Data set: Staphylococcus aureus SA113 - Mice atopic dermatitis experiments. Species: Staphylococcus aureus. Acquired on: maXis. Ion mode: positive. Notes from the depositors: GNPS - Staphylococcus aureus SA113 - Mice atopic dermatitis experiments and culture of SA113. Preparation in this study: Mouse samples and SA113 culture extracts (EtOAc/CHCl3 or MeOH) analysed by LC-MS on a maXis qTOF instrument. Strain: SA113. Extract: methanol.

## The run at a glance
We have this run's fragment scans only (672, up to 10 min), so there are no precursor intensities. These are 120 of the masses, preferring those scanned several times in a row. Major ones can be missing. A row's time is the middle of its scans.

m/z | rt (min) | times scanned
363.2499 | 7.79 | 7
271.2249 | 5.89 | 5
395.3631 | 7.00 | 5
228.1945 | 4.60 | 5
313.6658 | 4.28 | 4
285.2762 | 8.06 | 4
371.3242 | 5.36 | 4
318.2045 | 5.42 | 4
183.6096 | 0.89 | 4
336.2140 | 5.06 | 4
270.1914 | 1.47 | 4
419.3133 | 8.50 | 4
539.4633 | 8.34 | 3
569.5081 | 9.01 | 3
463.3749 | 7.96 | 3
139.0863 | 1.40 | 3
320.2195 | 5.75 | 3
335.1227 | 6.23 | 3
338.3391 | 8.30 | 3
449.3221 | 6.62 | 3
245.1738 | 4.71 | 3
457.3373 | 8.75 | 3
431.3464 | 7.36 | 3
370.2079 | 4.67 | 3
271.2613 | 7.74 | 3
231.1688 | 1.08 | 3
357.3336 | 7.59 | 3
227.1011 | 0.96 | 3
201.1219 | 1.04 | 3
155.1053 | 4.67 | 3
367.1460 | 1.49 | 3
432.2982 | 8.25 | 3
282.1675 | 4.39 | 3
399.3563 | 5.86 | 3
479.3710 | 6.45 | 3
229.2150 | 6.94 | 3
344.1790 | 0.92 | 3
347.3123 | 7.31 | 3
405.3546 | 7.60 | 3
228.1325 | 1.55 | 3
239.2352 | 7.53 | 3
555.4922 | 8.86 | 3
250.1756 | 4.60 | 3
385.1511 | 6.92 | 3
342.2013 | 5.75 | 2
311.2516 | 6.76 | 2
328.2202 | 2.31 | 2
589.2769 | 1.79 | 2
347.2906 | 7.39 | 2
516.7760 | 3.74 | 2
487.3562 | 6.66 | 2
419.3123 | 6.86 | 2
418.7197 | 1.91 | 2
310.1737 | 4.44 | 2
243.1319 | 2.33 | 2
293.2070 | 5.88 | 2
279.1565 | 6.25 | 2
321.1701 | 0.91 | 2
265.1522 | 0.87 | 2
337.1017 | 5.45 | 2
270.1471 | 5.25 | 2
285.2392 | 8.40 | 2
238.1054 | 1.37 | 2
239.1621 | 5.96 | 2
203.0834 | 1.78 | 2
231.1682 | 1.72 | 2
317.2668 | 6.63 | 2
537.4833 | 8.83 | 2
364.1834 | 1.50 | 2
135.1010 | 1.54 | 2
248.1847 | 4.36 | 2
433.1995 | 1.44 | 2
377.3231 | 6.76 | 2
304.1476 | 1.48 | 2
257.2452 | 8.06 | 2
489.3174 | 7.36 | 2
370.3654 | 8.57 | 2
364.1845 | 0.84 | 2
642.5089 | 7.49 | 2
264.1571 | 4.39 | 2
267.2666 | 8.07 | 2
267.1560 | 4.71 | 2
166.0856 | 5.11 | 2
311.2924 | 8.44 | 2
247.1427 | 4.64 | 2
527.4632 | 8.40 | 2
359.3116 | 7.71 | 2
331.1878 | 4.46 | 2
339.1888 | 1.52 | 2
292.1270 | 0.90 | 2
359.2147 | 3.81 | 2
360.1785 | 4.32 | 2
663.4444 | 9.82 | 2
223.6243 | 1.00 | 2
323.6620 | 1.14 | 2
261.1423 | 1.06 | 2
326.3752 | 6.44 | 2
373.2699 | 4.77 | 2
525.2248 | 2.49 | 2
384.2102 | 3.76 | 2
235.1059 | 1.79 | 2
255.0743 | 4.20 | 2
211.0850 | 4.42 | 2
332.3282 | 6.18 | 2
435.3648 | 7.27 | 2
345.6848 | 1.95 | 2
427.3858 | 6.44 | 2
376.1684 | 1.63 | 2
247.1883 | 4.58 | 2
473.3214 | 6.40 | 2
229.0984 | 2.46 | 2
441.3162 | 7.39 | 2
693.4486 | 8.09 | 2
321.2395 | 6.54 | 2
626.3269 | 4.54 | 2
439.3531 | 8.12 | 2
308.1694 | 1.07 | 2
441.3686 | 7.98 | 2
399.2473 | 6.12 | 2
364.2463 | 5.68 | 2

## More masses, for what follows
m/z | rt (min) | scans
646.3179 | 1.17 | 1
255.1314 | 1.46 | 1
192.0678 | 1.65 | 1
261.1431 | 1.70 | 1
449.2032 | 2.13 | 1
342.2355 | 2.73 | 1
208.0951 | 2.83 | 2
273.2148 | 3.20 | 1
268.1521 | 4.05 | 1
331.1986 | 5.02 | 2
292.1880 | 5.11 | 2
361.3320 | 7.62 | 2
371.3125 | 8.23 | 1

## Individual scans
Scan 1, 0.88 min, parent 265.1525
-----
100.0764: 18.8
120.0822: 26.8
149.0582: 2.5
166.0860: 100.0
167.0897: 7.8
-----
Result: Tentatively 2-(5-aminopentanoylamino)-3-phenylpropanoic acid, NCCCCC(=O)NC(Cc1ccccc1)C(=O)O or a related isomer (C14H20N2O3, [M+H]+). Confidence 0.52.
Chance of each structure for C14H20N2O3 [M+H]+: 2-(5-aminopentanoylamino)-3-phenylpropanoic acid, NCCCCC(=O)NC(Cc1ccccc1)C(=O)O: 0.24; 2-(4-aminopentanoylamino)-3-phenylpropanoic acid, CC(N)CCC(=O)NC(Cc1ccccc1)C(=O)O: 0.11; 2-[(4-amino-2-methylbutanoyl)amino]-3-phenylpropanoic acid, CC(CCN)C(=O)NC(Cc1ccccc1)C(=O)O: 0.04; not listed: 0.61
Annotated peaks: 100.0764 = C5H10NO+; 120.0822 = C8H10N+; 166.0860 = C9H12NO2+ (loss of C5H9NO)

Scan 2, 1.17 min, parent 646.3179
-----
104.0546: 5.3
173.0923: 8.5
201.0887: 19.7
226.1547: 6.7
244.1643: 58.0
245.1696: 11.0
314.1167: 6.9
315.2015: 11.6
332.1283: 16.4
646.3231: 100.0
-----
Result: Tentatively CSCCC(NC(=O)C(C)NC(=O)C(N)CCC(=O)O)C(=O)NC(C)C(=O)N1CCCC1C(=O)NC(CCCCN)C(=O)O or a related isomer (C27H47N7O9S, [M+H]+). Confidence 0.69.
Annotated peaks: 104.0546 = C4H10NS+; 173.0923 = C7H13N2O3+; 226.1547 = C11H20N3O2+

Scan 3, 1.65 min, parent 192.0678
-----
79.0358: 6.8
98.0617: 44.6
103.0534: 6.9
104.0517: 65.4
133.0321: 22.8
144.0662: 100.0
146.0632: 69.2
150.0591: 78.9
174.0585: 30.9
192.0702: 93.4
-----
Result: [M+H]+, C7H13NO3S, CSCCC(NC(C)=O)C(=O)O, N-acetyl-dl-methionine [level 2] Alternative with the same formula: CCCC(=O)NC(CS)C(=O)O.
Annotated peaks: 98.0617 = C5H8NO+ (loss of C2H6O2S); 104.0517 = C4H10NS+ (loss of C3H4O3); 133.0321 = C5H9O2S+ (loss of C2H5NO); 144.0662 = C6H10NO3+ (loss of CH4S); 146.0632 = C6H12NOS+ (loss of CH2O2); 150.0591 = C5H12NO2S+ (loss of C2H2O); 174.0585 = C7H12NO2S+ (loss of H2O); 192.0702 = C7H14NO3S+ (precursor)

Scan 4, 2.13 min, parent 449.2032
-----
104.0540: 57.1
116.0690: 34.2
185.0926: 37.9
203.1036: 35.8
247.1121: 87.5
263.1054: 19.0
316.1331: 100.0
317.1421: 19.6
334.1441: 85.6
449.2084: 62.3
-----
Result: Tentatively CSCCC(NC(=O)C(NC(=O)C(N)C(C)O)C(C)O)C(=O)N1CCCC1C(=O)O or a related isomer (C18H32N4O7S, [M+H]+). Confidence 0.51.
Chance of each structure for C18H32N4O7S [M+H]+: CSCCC(NC(=O)C(NC(=O)C(N)C(C)O)C(C)O)C(=O)N1CCCC1C(=O)O: 0.38; not listed: 0.62
Annotated peaks: 104.0540 = C4H10NS+; 185.0926 = C8H13N2O3+; 203.1036 = C8H15N2O4+; 247.1121 = C10H19N2O3S+; 263.1054 = C10H19N2O4S+; 334.1441 = C13H24N3O5S+; 449.2084 = C18H33N4O7S+ (precursor)

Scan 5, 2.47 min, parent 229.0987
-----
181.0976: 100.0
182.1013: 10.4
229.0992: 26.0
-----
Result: Tentatively cyclo(methionylpropyl), CSCCC1NC(=O)C2CCCN2C1=O or a related isomer (C10H16N2O2S, [M+H]+). Confidence 0.60.
Annotated peaks: 181.0976 = C9H13N2O2+ (loss of CH4S); 229.0992 = C10H17N2O2S+ (precursor)

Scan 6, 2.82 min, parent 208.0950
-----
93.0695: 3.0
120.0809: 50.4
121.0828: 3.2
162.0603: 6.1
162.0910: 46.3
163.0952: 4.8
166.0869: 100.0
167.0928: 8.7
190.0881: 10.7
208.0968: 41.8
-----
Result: C11H13NO3, seen as [M+H]+. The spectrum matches N-acetylphenylalanine, c1(CC(NC(C)=O)C(=O)O)ccccc1 (MSI level 2).
Annotated peaks: 120.0809 = C8H10N+ phenylalanine immonium; 162.0910 = C10H12NO+ (loss of CH2O2); 166.0869 = C9H12NO2+ (loss of C2H2O); 190.0881 = C11H12NO2+ (loss of H2O); 208.0968 = C11H14NO3+ (precursor)

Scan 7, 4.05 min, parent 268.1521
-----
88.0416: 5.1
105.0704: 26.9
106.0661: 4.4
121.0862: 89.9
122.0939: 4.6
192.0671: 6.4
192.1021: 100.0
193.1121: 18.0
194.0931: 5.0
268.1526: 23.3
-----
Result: Likely Ambenoxan, COCCOCCNCC1COc2ccccc2O1 (C14H21NO4, [M+H]+). Confidence 0.77.
Chance of each structure for C14H21NO4 [M+H]+: Ambenoxan, COCCOCCNCC1COc2ccccc2O1: 0.77; not listed: 0.23
Annotated peaks: 105.0704 = C8H9+; 106.0661 = C7H8N+; 121.0862 = C5H13O3+; 192.1021 = C11H14NO2+ (*CCNCC1COc2ccccc2O1); 268.1526 = C14H22NO4+ (precursor)

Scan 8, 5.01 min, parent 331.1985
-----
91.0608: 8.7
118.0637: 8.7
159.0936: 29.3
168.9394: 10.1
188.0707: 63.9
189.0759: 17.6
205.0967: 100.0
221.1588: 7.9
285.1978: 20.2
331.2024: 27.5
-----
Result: [M+H]+ of C19H26N2O3; probably Trp-C8:0, CCCCCCCC(=O)NC(Cc1c[nH]c2ccccc12)C(=O)O or a near isomer. Confidence 0.75.
Chance of each structure for C19H26N2O3 [M+H]+: Trp-C8:0, CCCCCCCC(=O)NC(Cc1c[nH]c2ccccc12)C(=O)O: 0.43; CCC(CC(=O)NC(Cc1c[nH]c2ccccc12)C(=O)O)C(C)C: 0.05; 3-(1H-indol-3-yl)-2-(2-propylpentanoylamino)propanoic acid, CCCC(CCC)C(=O)NC(Cc1c[nH]c2ccccc12)C(=O)O: 0.03; not listed: 0.49
Annotated peaks: 118.0637 = C8H8N+; 159.0936 = C10H11N2+; 188.0707 = C11H10NO2+; 205.0967 = C11H13N2O2+; 285.1978 = C18H25N2O+ (loss of CH2O2); 331.2024 = C19H27N2O3+ (precursor)

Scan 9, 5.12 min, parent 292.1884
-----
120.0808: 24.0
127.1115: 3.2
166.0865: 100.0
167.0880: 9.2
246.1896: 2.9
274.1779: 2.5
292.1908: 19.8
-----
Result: C17H25NO3, [M+H]+: Phe-C8:0 or an isomer (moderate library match). CCCCCCCC(=O)NC(Cc1ccccc1)C(=O)O.
Annotated peaks: 120.0808 = C8H10N+; 127.1115 = C8H15O+; 166.0865 = C9H12NO2+; 292.1908 = C17H26NO3+ (precursor)

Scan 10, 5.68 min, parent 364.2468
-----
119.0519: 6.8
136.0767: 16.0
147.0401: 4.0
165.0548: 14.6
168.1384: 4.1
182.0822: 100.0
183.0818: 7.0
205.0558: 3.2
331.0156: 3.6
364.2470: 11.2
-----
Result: [M+H]+ of C21H33NO4; probably N-Dodecanoyl-Tyrosine, CCCCCCCCCCCC(=O)NC(Cc1ccc(O)cc1)C(=O)O or a near isomer. Confidence 0.79.
Annotated peaks: 136.0767 = C8H10NO+; 165.0548 = C9H9O3+; 168.1384 = C10H18NO+; 182.0822 = C9H12NO3+; 183.0818 = C13H11O+; 364.2470 = C21H34NO4+ (precursor)

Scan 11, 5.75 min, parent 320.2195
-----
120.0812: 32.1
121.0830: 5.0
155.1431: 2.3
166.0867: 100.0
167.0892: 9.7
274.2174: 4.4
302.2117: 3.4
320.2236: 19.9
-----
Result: Neutral formula C19H29NO3 ([M+H]+); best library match Phe-C10:0, SMILES C(c1ccccc1)C(NC(=O)CCCCCCCCC)C(=O)O. Stereochemistry is not determined.
Annotated peaks: 120.0812 = C8H10N+ phenylalanine immonium; 155.1431 = C10H19O+ (*C(=O)CCCCCCCCC); 166.0867 = C9H12NO2+ (*NC(Cc1ccccc1)C(=O)O); 274.2174 = C18H28NO+ (loss of CH2O2); 302.2117 = C19H28NO2+ (loss of H2O); 320.2236 = C19H30NO3+ (precursor)

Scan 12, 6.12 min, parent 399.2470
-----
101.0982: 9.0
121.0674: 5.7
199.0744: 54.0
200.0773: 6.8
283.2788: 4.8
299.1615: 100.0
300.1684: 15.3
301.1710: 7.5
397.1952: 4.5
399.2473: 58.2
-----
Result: Likely Tri(butoxyethyl)phosphate, CCCCOCCOP(=O)(OCCOCCCC)OCCOCCCC (C18H39O7P, [M+H]+). Confidence 0.87. Class: Organic phosphoric acids and derivatives.
Chance of each structure for C18H39O7P [M+H]+: Tri(butoxyethyl)phosphate, CCCCOCCOP(=O)(OCCOCCCC)OCCOCCCC: 0.87; tris[2-(2-methylpropoxy)ethyl] phosphate, CC(C)COCCOP(=O)(OCCOCC(C)C)OCCOCC(C)C: 0.03; not listed: 0.10
Annotated peaks: 299.1615 = C12H28O6P+ (*OP(=O)(OCCOCCCC)OCCOCCCC); 399.2473 = C18H40O7P+ (precursor)

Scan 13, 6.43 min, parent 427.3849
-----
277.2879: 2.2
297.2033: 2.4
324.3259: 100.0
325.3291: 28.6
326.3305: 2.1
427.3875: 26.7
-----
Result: Tentatively carboxymethyl-dimethyl-[3-(octadecanoylamino)propyl]azanium, CCCCCCCCCCCCCCCCCC(=O)NCCC[N+](C)(C)CC(=O)[O-] or a related isomer (C25H50N2O3, [M+H]+). Confidence 0.66.
Annotated peaks: 324.3259 = C21H42NO+; 427.3875 = C25H51N2O3+ (precursor)

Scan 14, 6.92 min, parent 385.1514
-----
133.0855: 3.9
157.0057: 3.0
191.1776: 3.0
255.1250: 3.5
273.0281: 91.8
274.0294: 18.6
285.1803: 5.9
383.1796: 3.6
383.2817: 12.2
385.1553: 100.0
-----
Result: Likely 2-Ethylhexyl diphenyl phosphate, CCCCC(CC)COP(=O)(Oc1ccccc1)Oc1ccccc1 (C20H27O4P, [M+Na]+). Confidence 0.82.
Chance of each structure for C20H27O4P [M+Na]+: 2-Ethylhexyl diphenyl phosphate, CCCCC(CC)COP(=O)(Oc1ccccc1)Oc1ccccc1: 0.82; not listed: 0.18
Annotated peaks: 273.0281 = C12H11NaO4P+; 385.1553 = C20H27NaO4P+ (precursor)

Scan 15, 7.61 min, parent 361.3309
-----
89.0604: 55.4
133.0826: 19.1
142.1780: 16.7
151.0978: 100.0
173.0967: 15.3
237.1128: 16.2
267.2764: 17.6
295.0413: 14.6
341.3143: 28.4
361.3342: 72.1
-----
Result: Tentatively 2-[2-(2-pentadecoxyethoxy)ethoxy]ethanol, CCCCCCCCCCCCCCCOCCOCCOCCO or a related isomer (C21H44O4, [M+H]+).

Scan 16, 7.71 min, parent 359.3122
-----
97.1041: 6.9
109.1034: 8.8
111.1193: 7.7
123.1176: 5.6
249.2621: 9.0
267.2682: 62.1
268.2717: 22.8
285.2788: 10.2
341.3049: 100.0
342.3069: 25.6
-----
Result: Tentatively the lipid MG 18:0 (C21H42O4, [M+H]+). A better scan would help confirm this. Confidence 0.60.
Annotated peaks: 123.1176 = C9H15+; 267.2682 = C18H35O+ (loss of C3H8O3); 285.2788 = C18H37O2+ (loss of C3H6O2); 341.3049 = C21H41O3+ (loss of H2O)

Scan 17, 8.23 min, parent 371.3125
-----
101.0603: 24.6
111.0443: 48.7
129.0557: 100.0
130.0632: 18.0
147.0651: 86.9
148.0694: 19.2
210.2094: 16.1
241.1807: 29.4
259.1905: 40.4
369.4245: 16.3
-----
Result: Tentatively Di(2-ethylhexyl) adipate, CCCCC(CC)COC(=O)CCCCC(=O)OCC(CC)CCCC (C22H42O4, [M+H]+). Confidence 0.67. Class: Fatty Acyls.
Chance of each structure for C22H42O4 [M+H]+: Di(2-ethylhexyl) adipate, CCCCC(CC)COC(=O)CCCCC(=O)OCC(CC)CCCC: 0.67; bis(2,2,4-trimethylpentyl) hexanedioate, CC(C)CC(C)(C)COC(=O)CCCCC(=O)OCC(C)(C)CC(C)C: 0.05; Dioctyl adipate, CCCCCCCCOC(=O)CCCCC(=O)OCCCCCCCC: 0.04; not listed: 0.24
Annotated peaks: 101.0603 = C5H9O2+; 111.0443 = C6H7O2+; 129.0557 = C6H9O3+; 147.0651 = C6H11O4+; 241.1807 = C14H25O3+; 259.1905 = C14H27O4+

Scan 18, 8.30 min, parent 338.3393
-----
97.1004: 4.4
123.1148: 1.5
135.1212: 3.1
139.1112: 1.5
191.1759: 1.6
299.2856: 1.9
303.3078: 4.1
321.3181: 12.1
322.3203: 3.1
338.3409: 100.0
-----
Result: Probably FA 22:1 amide, C22H43NO, as [M+H]+. Confidence 0.75.
Annotated peaks: 97.1004 = C7H13+; 139.1112 = C9H15O+; 303.3078 = C22H39+ (loss of H2O + NH3); 321.3181 = C22H41O+ (loss of NH3); 338.3409 = C22H44NO+ (precursor)

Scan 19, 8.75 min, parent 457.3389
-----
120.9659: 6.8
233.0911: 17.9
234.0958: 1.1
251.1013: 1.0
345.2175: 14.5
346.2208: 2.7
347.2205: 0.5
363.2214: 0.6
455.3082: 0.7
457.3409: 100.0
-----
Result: Neutral formula C24H51O4P ([M+Na]+); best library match Tris(2-ethylhexyl)phosphate, SMILES CCCCC(CC)COP(=O)(OCC(CC)CCCC)OCC(CC)CCCC. No standard was run, so an isomer is possible.
Annotated peaks: 233.0911 = C8H19NaO4P+; 345.2175 = C16H35NaO4P+; 457.3409 = C24H51NaO4P+ (precursor)

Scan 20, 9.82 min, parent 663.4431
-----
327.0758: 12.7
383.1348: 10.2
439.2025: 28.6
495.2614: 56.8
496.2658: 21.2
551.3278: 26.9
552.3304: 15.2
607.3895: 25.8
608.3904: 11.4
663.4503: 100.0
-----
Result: Likely Tris(2,4-di-tert-butylphenyl)phosphate, CC(C)(C)c1ccc(OP(=O)(Oc2ccc(C(C)(C)C)cc2C(C)(C)C)Oc2ccc(C(C)(C)C)cc2C(C)(C)C)c(C(C)(C)C)c1 (C42H63O4P, [M+H]+).

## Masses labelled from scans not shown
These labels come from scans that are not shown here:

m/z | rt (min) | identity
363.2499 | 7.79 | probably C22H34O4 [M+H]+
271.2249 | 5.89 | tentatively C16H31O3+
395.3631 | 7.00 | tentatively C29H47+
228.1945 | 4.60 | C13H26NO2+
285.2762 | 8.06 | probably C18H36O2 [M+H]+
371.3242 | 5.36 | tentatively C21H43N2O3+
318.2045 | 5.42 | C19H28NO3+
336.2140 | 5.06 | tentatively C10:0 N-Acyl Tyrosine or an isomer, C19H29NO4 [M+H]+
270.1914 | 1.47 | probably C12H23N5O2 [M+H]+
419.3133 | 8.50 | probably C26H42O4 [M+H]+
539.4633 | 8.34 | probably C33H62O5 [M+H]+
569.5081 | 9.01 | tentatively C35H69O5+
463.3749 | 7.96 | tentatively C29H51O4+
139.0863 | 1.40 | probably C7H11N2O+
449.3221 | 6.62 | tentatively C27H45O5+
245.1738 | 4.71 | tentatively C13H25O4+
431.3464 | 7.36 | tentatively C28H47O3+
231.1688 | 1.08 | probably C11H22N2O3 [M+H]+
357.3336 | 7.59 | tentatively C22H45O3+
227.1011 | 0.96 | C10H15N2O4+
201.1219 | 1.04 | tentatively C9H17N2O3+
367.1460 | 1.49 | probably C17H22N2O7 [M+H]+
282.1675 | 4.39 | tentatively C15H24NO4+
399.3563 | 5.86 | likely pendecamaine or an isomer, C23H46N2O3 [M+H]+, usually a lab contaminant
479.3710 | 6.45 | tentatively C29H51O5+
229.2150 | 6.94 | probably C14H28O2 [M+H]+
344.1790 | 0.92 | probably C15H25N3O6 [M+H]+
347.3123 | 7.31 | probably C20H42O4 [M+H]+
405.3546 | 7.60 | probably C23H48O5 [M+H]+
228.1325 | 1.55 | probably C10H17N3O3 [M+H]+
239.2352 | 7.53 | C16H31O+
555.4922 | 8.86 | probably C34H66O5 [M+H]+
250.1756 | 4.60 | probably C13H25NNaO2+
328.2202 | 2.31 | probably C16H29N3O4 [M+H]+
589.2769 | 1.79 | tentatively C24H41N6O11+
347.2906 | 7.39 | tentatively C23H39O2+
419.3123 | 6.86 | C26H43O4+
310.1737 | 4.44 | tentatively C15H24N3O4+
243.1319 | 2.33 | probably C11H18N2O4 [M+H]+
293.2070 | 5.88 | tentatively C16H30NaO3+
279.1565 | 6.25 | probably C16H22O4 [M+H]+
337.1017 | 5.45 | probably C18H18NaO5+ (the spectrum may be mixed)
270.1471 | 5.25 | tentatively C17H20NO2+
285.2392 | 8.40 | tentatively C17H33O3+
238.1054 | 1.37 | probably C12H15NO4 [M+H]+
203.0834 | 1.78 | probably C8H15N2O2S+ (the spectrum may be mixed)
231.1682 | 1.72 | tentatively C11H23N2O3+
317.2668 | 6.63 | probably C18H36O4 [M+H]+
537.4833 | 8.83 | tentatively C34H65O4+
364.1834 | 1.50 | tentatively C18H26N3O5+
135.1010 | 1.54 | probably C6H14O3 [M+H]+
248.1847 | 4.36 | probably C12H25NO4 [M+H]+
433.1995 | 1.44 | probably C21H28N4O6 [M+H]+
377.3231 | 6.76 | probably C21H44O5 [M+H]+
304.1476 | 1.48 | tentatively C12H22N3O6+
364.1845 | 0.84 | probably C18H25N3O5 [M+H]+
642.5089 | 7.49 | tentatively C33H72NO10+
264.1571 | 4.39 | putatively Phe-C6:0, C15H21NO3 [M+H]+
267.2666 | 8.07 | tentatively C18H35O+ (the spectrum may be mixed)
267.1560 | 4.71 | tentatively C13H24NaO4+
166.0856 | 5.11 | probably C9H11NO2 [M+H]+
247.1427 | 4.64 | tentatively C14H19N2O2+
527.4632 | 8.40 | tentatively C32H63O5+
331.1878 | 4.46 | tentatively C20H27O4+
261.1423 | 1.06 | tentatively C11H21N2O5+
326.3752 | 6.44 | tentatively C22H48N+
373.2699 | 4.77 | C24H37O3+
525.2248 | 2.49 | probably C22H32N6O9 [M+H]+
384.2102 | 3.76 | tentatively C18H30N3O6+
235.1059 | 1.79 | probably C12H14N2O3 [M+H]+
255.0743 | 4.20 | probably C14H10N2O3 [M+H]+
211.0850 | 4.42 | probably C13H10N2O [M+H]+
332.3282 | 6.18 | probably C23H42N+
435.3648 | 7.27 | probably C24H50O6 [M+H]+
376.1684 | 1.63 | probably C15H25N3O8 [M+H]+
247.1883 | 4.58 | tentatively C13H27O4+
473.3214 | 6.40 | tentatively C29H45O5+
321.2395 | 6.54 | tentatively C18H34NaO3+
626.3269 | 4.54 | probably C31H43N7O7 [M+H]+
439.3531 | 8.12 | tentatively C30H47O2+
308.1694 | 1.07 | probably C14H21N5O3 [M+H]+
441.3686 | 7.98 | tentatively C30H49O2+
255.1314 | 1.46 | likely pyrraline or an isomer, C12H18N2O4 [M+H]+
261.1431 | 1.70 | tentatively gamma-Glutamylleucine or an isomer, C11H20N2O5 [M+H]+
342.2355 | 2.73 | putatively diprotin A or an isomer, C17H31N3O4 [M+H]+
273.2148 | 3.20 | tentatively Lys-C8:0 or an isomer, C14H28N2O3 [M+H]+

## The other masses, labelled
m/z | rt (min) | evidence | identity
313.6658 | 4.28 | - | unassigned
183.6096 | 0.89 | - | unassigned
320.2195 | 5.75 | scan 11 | putatively Phe-C10:0, C19H29NO3 [M+H]+
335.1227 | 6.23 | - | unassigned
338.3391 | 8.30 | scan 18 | likely FA 22:1 amide, C22H43NO [M+H]+, usually a lab contaminant
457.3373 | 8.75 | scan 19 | putatively Tris(2-ethylhexyl)phosphate, C24H51O4P [M+Na]+, usually a lab contaminant
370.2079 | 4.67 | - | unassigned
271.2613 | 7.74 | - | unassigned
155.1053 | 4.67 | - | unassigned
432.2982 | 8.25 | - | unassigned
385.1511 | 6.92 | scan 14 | likely 2-Ethylhexyl diphenyl phosphate, C20H27O4P [M+Na]+, usually a lab contaminant
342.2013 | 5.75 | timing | probably [M+Na]+ of the molecule that gives 320.2195 (putatively Phe-C10:0)
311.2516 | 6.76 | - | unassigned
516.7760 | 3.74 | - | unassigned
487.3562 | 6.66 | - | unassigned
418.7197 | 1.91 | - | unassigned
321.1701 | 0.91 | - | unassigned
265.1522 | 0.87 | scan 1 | tentatively 2-(5-aminopentanoylamino)-3-phenylpropanoic acid or an isomer, C14H20N2O3 [M+H]+
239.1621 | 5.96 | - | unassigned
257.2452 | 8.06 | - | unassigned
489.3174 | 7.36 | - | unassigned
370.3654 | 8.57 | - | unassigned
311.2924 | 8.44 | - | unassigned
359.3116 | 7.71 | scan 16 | tentatively MG 18:0, C21H42O4 [M+H]+
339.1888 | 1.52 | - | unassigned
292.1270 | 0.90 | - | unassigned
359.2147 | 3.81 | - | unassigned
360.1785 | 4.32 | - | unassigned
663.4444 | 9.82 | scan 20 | likely Tris(2,4-di-tert-butylphenyl)phosphate, C42H63O4P [M+H]+, usually a lab contaminant
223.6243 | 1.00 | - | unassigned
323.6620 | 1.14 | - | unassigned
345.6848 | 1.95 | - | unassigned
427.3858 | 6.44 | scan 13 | tentatively carboxymethyl-dimethyl-[3-(octadecanoylamino)propyl]azanium or an isomer, C25H50N2O3 [M+H]+, usually a lab contaminant
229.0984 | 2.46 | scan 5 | tentatively cyclo(methionylpropyl) or an isomer, C10H16N2O2S [M+H]+
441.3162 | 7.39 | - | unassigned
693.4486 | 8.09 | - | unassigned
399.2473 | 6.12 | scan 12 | likely Tri(butoxyethyl)phosphate, C18H39O7P [M+H]+, usually a lab contaminant
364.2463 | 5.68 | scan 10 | likely N-Dodecanoyl-Tyrosine or an isomer, C21H33NO4 [M+H]+
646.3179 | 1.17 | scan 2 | tentatively CSCCC(NC(=O)C(C)NC(=O)C(N)CCC(=O)O)C(=O)NC(C)C(=O)N1CCCC1C(=O)NC(CCCCN)C(=O)O or an isomer, C27H47N7O9S [M+H]+
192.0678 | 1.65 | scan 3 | putatively N-acetyl-dl-methionine or an isomer, C7H13NO3S [M+H]+
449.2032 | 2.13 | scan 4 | tentatively CSCCC(NC(=O)C(NC(=O)C(N)C(C)O)C(C)O)C(=O)N1CCCC1C(=O)O or an isomer, C18H32N4O7S [M+H]+
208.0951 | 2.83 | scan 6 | putatively N-acetylphenylalanine, C11H13NO3 [M+H]+
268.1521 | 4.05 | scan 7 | likely Ambenoxan, C14H21NO4 [M+H]+
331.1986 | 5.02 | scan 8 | likely Trp-C8:0 or an isomer, C19H26N2O3 [M+H]+
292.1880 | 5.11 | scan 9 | tentatively Phe-C8:0 or an isomer, C17H25NO3 [M+H]+
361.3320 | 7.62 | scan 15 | tentatively 2-[2-(2-pentadecoxyethoxy)ethoxy]ethanol or an isomer, C21H44O4 [M+H]+, usually a lab contaminant
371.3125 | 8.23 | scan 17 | tentatively Di(2-ethylhexyl) adipate, C22H42O4 [M+H]+, usually a lab contaminant

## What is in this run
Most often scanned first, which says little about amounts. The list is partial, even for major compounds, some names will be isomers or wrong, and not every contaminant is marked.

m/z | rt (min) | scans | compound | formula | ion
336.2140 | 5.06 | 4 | tentatively C10:0 N-Acyl Tyrosine or an isomer | C19H29NO4 | [M+H]+
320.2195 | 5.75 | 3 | putatively Phe-C10:0 | C19H29NO3 | [M+H]+
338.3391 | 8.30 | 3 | likely FA 22:1 amide, usually a lab contaminant | C22H43NO | [M+H]+
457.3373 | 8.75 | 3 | putatively Tris(2-ethylhexyl)phosphate, usually a lab contaminant | C24H51O4P | [M+Na]+
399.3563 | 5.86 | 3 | likely pendecamaine or an isomer, usually a lab contaminant | C23H46N2O3 | [M+H]+
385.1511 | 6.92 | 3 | likely 2-Ethylhexyl diphenyl phosphate, usually a lab contaminant | C20H27O4P | [M+Na]+
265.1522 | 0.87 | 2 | tentatively 2-(5-aminopentanoylamino)-3-phenylpropanoic acid or an isomer | C14H20N2O3 | [M+H]+
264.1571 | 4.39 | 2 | putatively Phe-C6:0 | C15H21NO3 | [M+H]+
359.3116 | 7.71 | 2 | tentatively MG 18:0 | C21H42O4 | [M+H]+
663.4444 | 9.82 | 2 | likely Tris(2,4-di-tert-butylphenyl)phosphate, usually a lab contaminant | C42H63O4P | [M+H]+
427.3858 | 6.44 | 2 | tentatively carboxymethyl-dimethyl-[3-(octadecanoylamino)propyl]azanium or an isomer, usually a lab contaminant | C25H50N2O3 | [M+H]+
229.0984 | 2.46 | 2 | tentatively cyclo(methionylpropyl) or an isomer | C10H16N2O2S | [M+H]+
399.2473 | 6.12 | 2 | likely Tri(butoxyethyl)phosphate, usually a lab contaminant | C18H39O7P | [M+H]+
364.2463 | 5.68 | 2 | likely N-Dodecanoyl-Tyrosine or an isomer | C21H33NO4 | [M+H]+
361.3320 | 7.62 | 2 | tentatively 2-[2-(2-pentadecoxyethoxy)ethoxy]ethanol or an isomer, usually a lab contaminant | C21H44O4 | [M+H]+
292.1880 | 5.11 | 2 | tentatively Phe-C8:0 or an isomer | C17H25NO3 | [M+H]+
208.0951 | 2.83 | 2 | putatively N-acetylphenylalanine | C11H13NO3 | [M+H]+
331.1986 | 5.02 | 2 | likely Trp-C8:0 or an isomer | C19H26N2O3 | [M+H]+
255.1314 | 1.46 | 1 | likely pyrraline or an isomer | C12H18N2O4 | [M+H]+
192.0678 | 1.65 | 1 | putatively N-acetyl-dl-methionine or an isomer | C7H13NO3S | [M+H]+
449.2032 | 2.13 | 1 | tentatively CSCCC(NC(=O)C(NC(=O)C(N)C(C)O)C(C)O)C(=O)N1CCCC1C(=O)O or an isomer | C18H32N4O7S | [M+H]+
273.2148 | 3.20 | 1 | tentatively Lys-C8:0 or an isomer | C14H28N2O3 | [M+H]+
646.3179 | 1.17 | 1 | tentatively CSCCC(NC(=O)C(C)NC(=O)C(N)CCC(=O)O)C(=O)NC(C)C(=O)N1CCCC1C(=O)NC(CCCCN)C(=O)O or an isomer | C27H47N7O9S | [M+H]+
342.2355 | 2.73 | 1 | putatively diprotin A or an isomer | C17H31N3O4 | [M+H]+
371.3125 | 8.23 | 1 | tentatively Di(2-ethylhexyl) adipate, usually a lab contaminant | C22H42O4 | [M+H]+
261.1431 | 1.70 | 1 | tentatively gamma-Glutamylleucine or an isomer | C11H20N2O5 | [M+H]+
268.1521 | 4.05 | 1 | likely Ambenoxan | C14H21NO4 | [M+H]+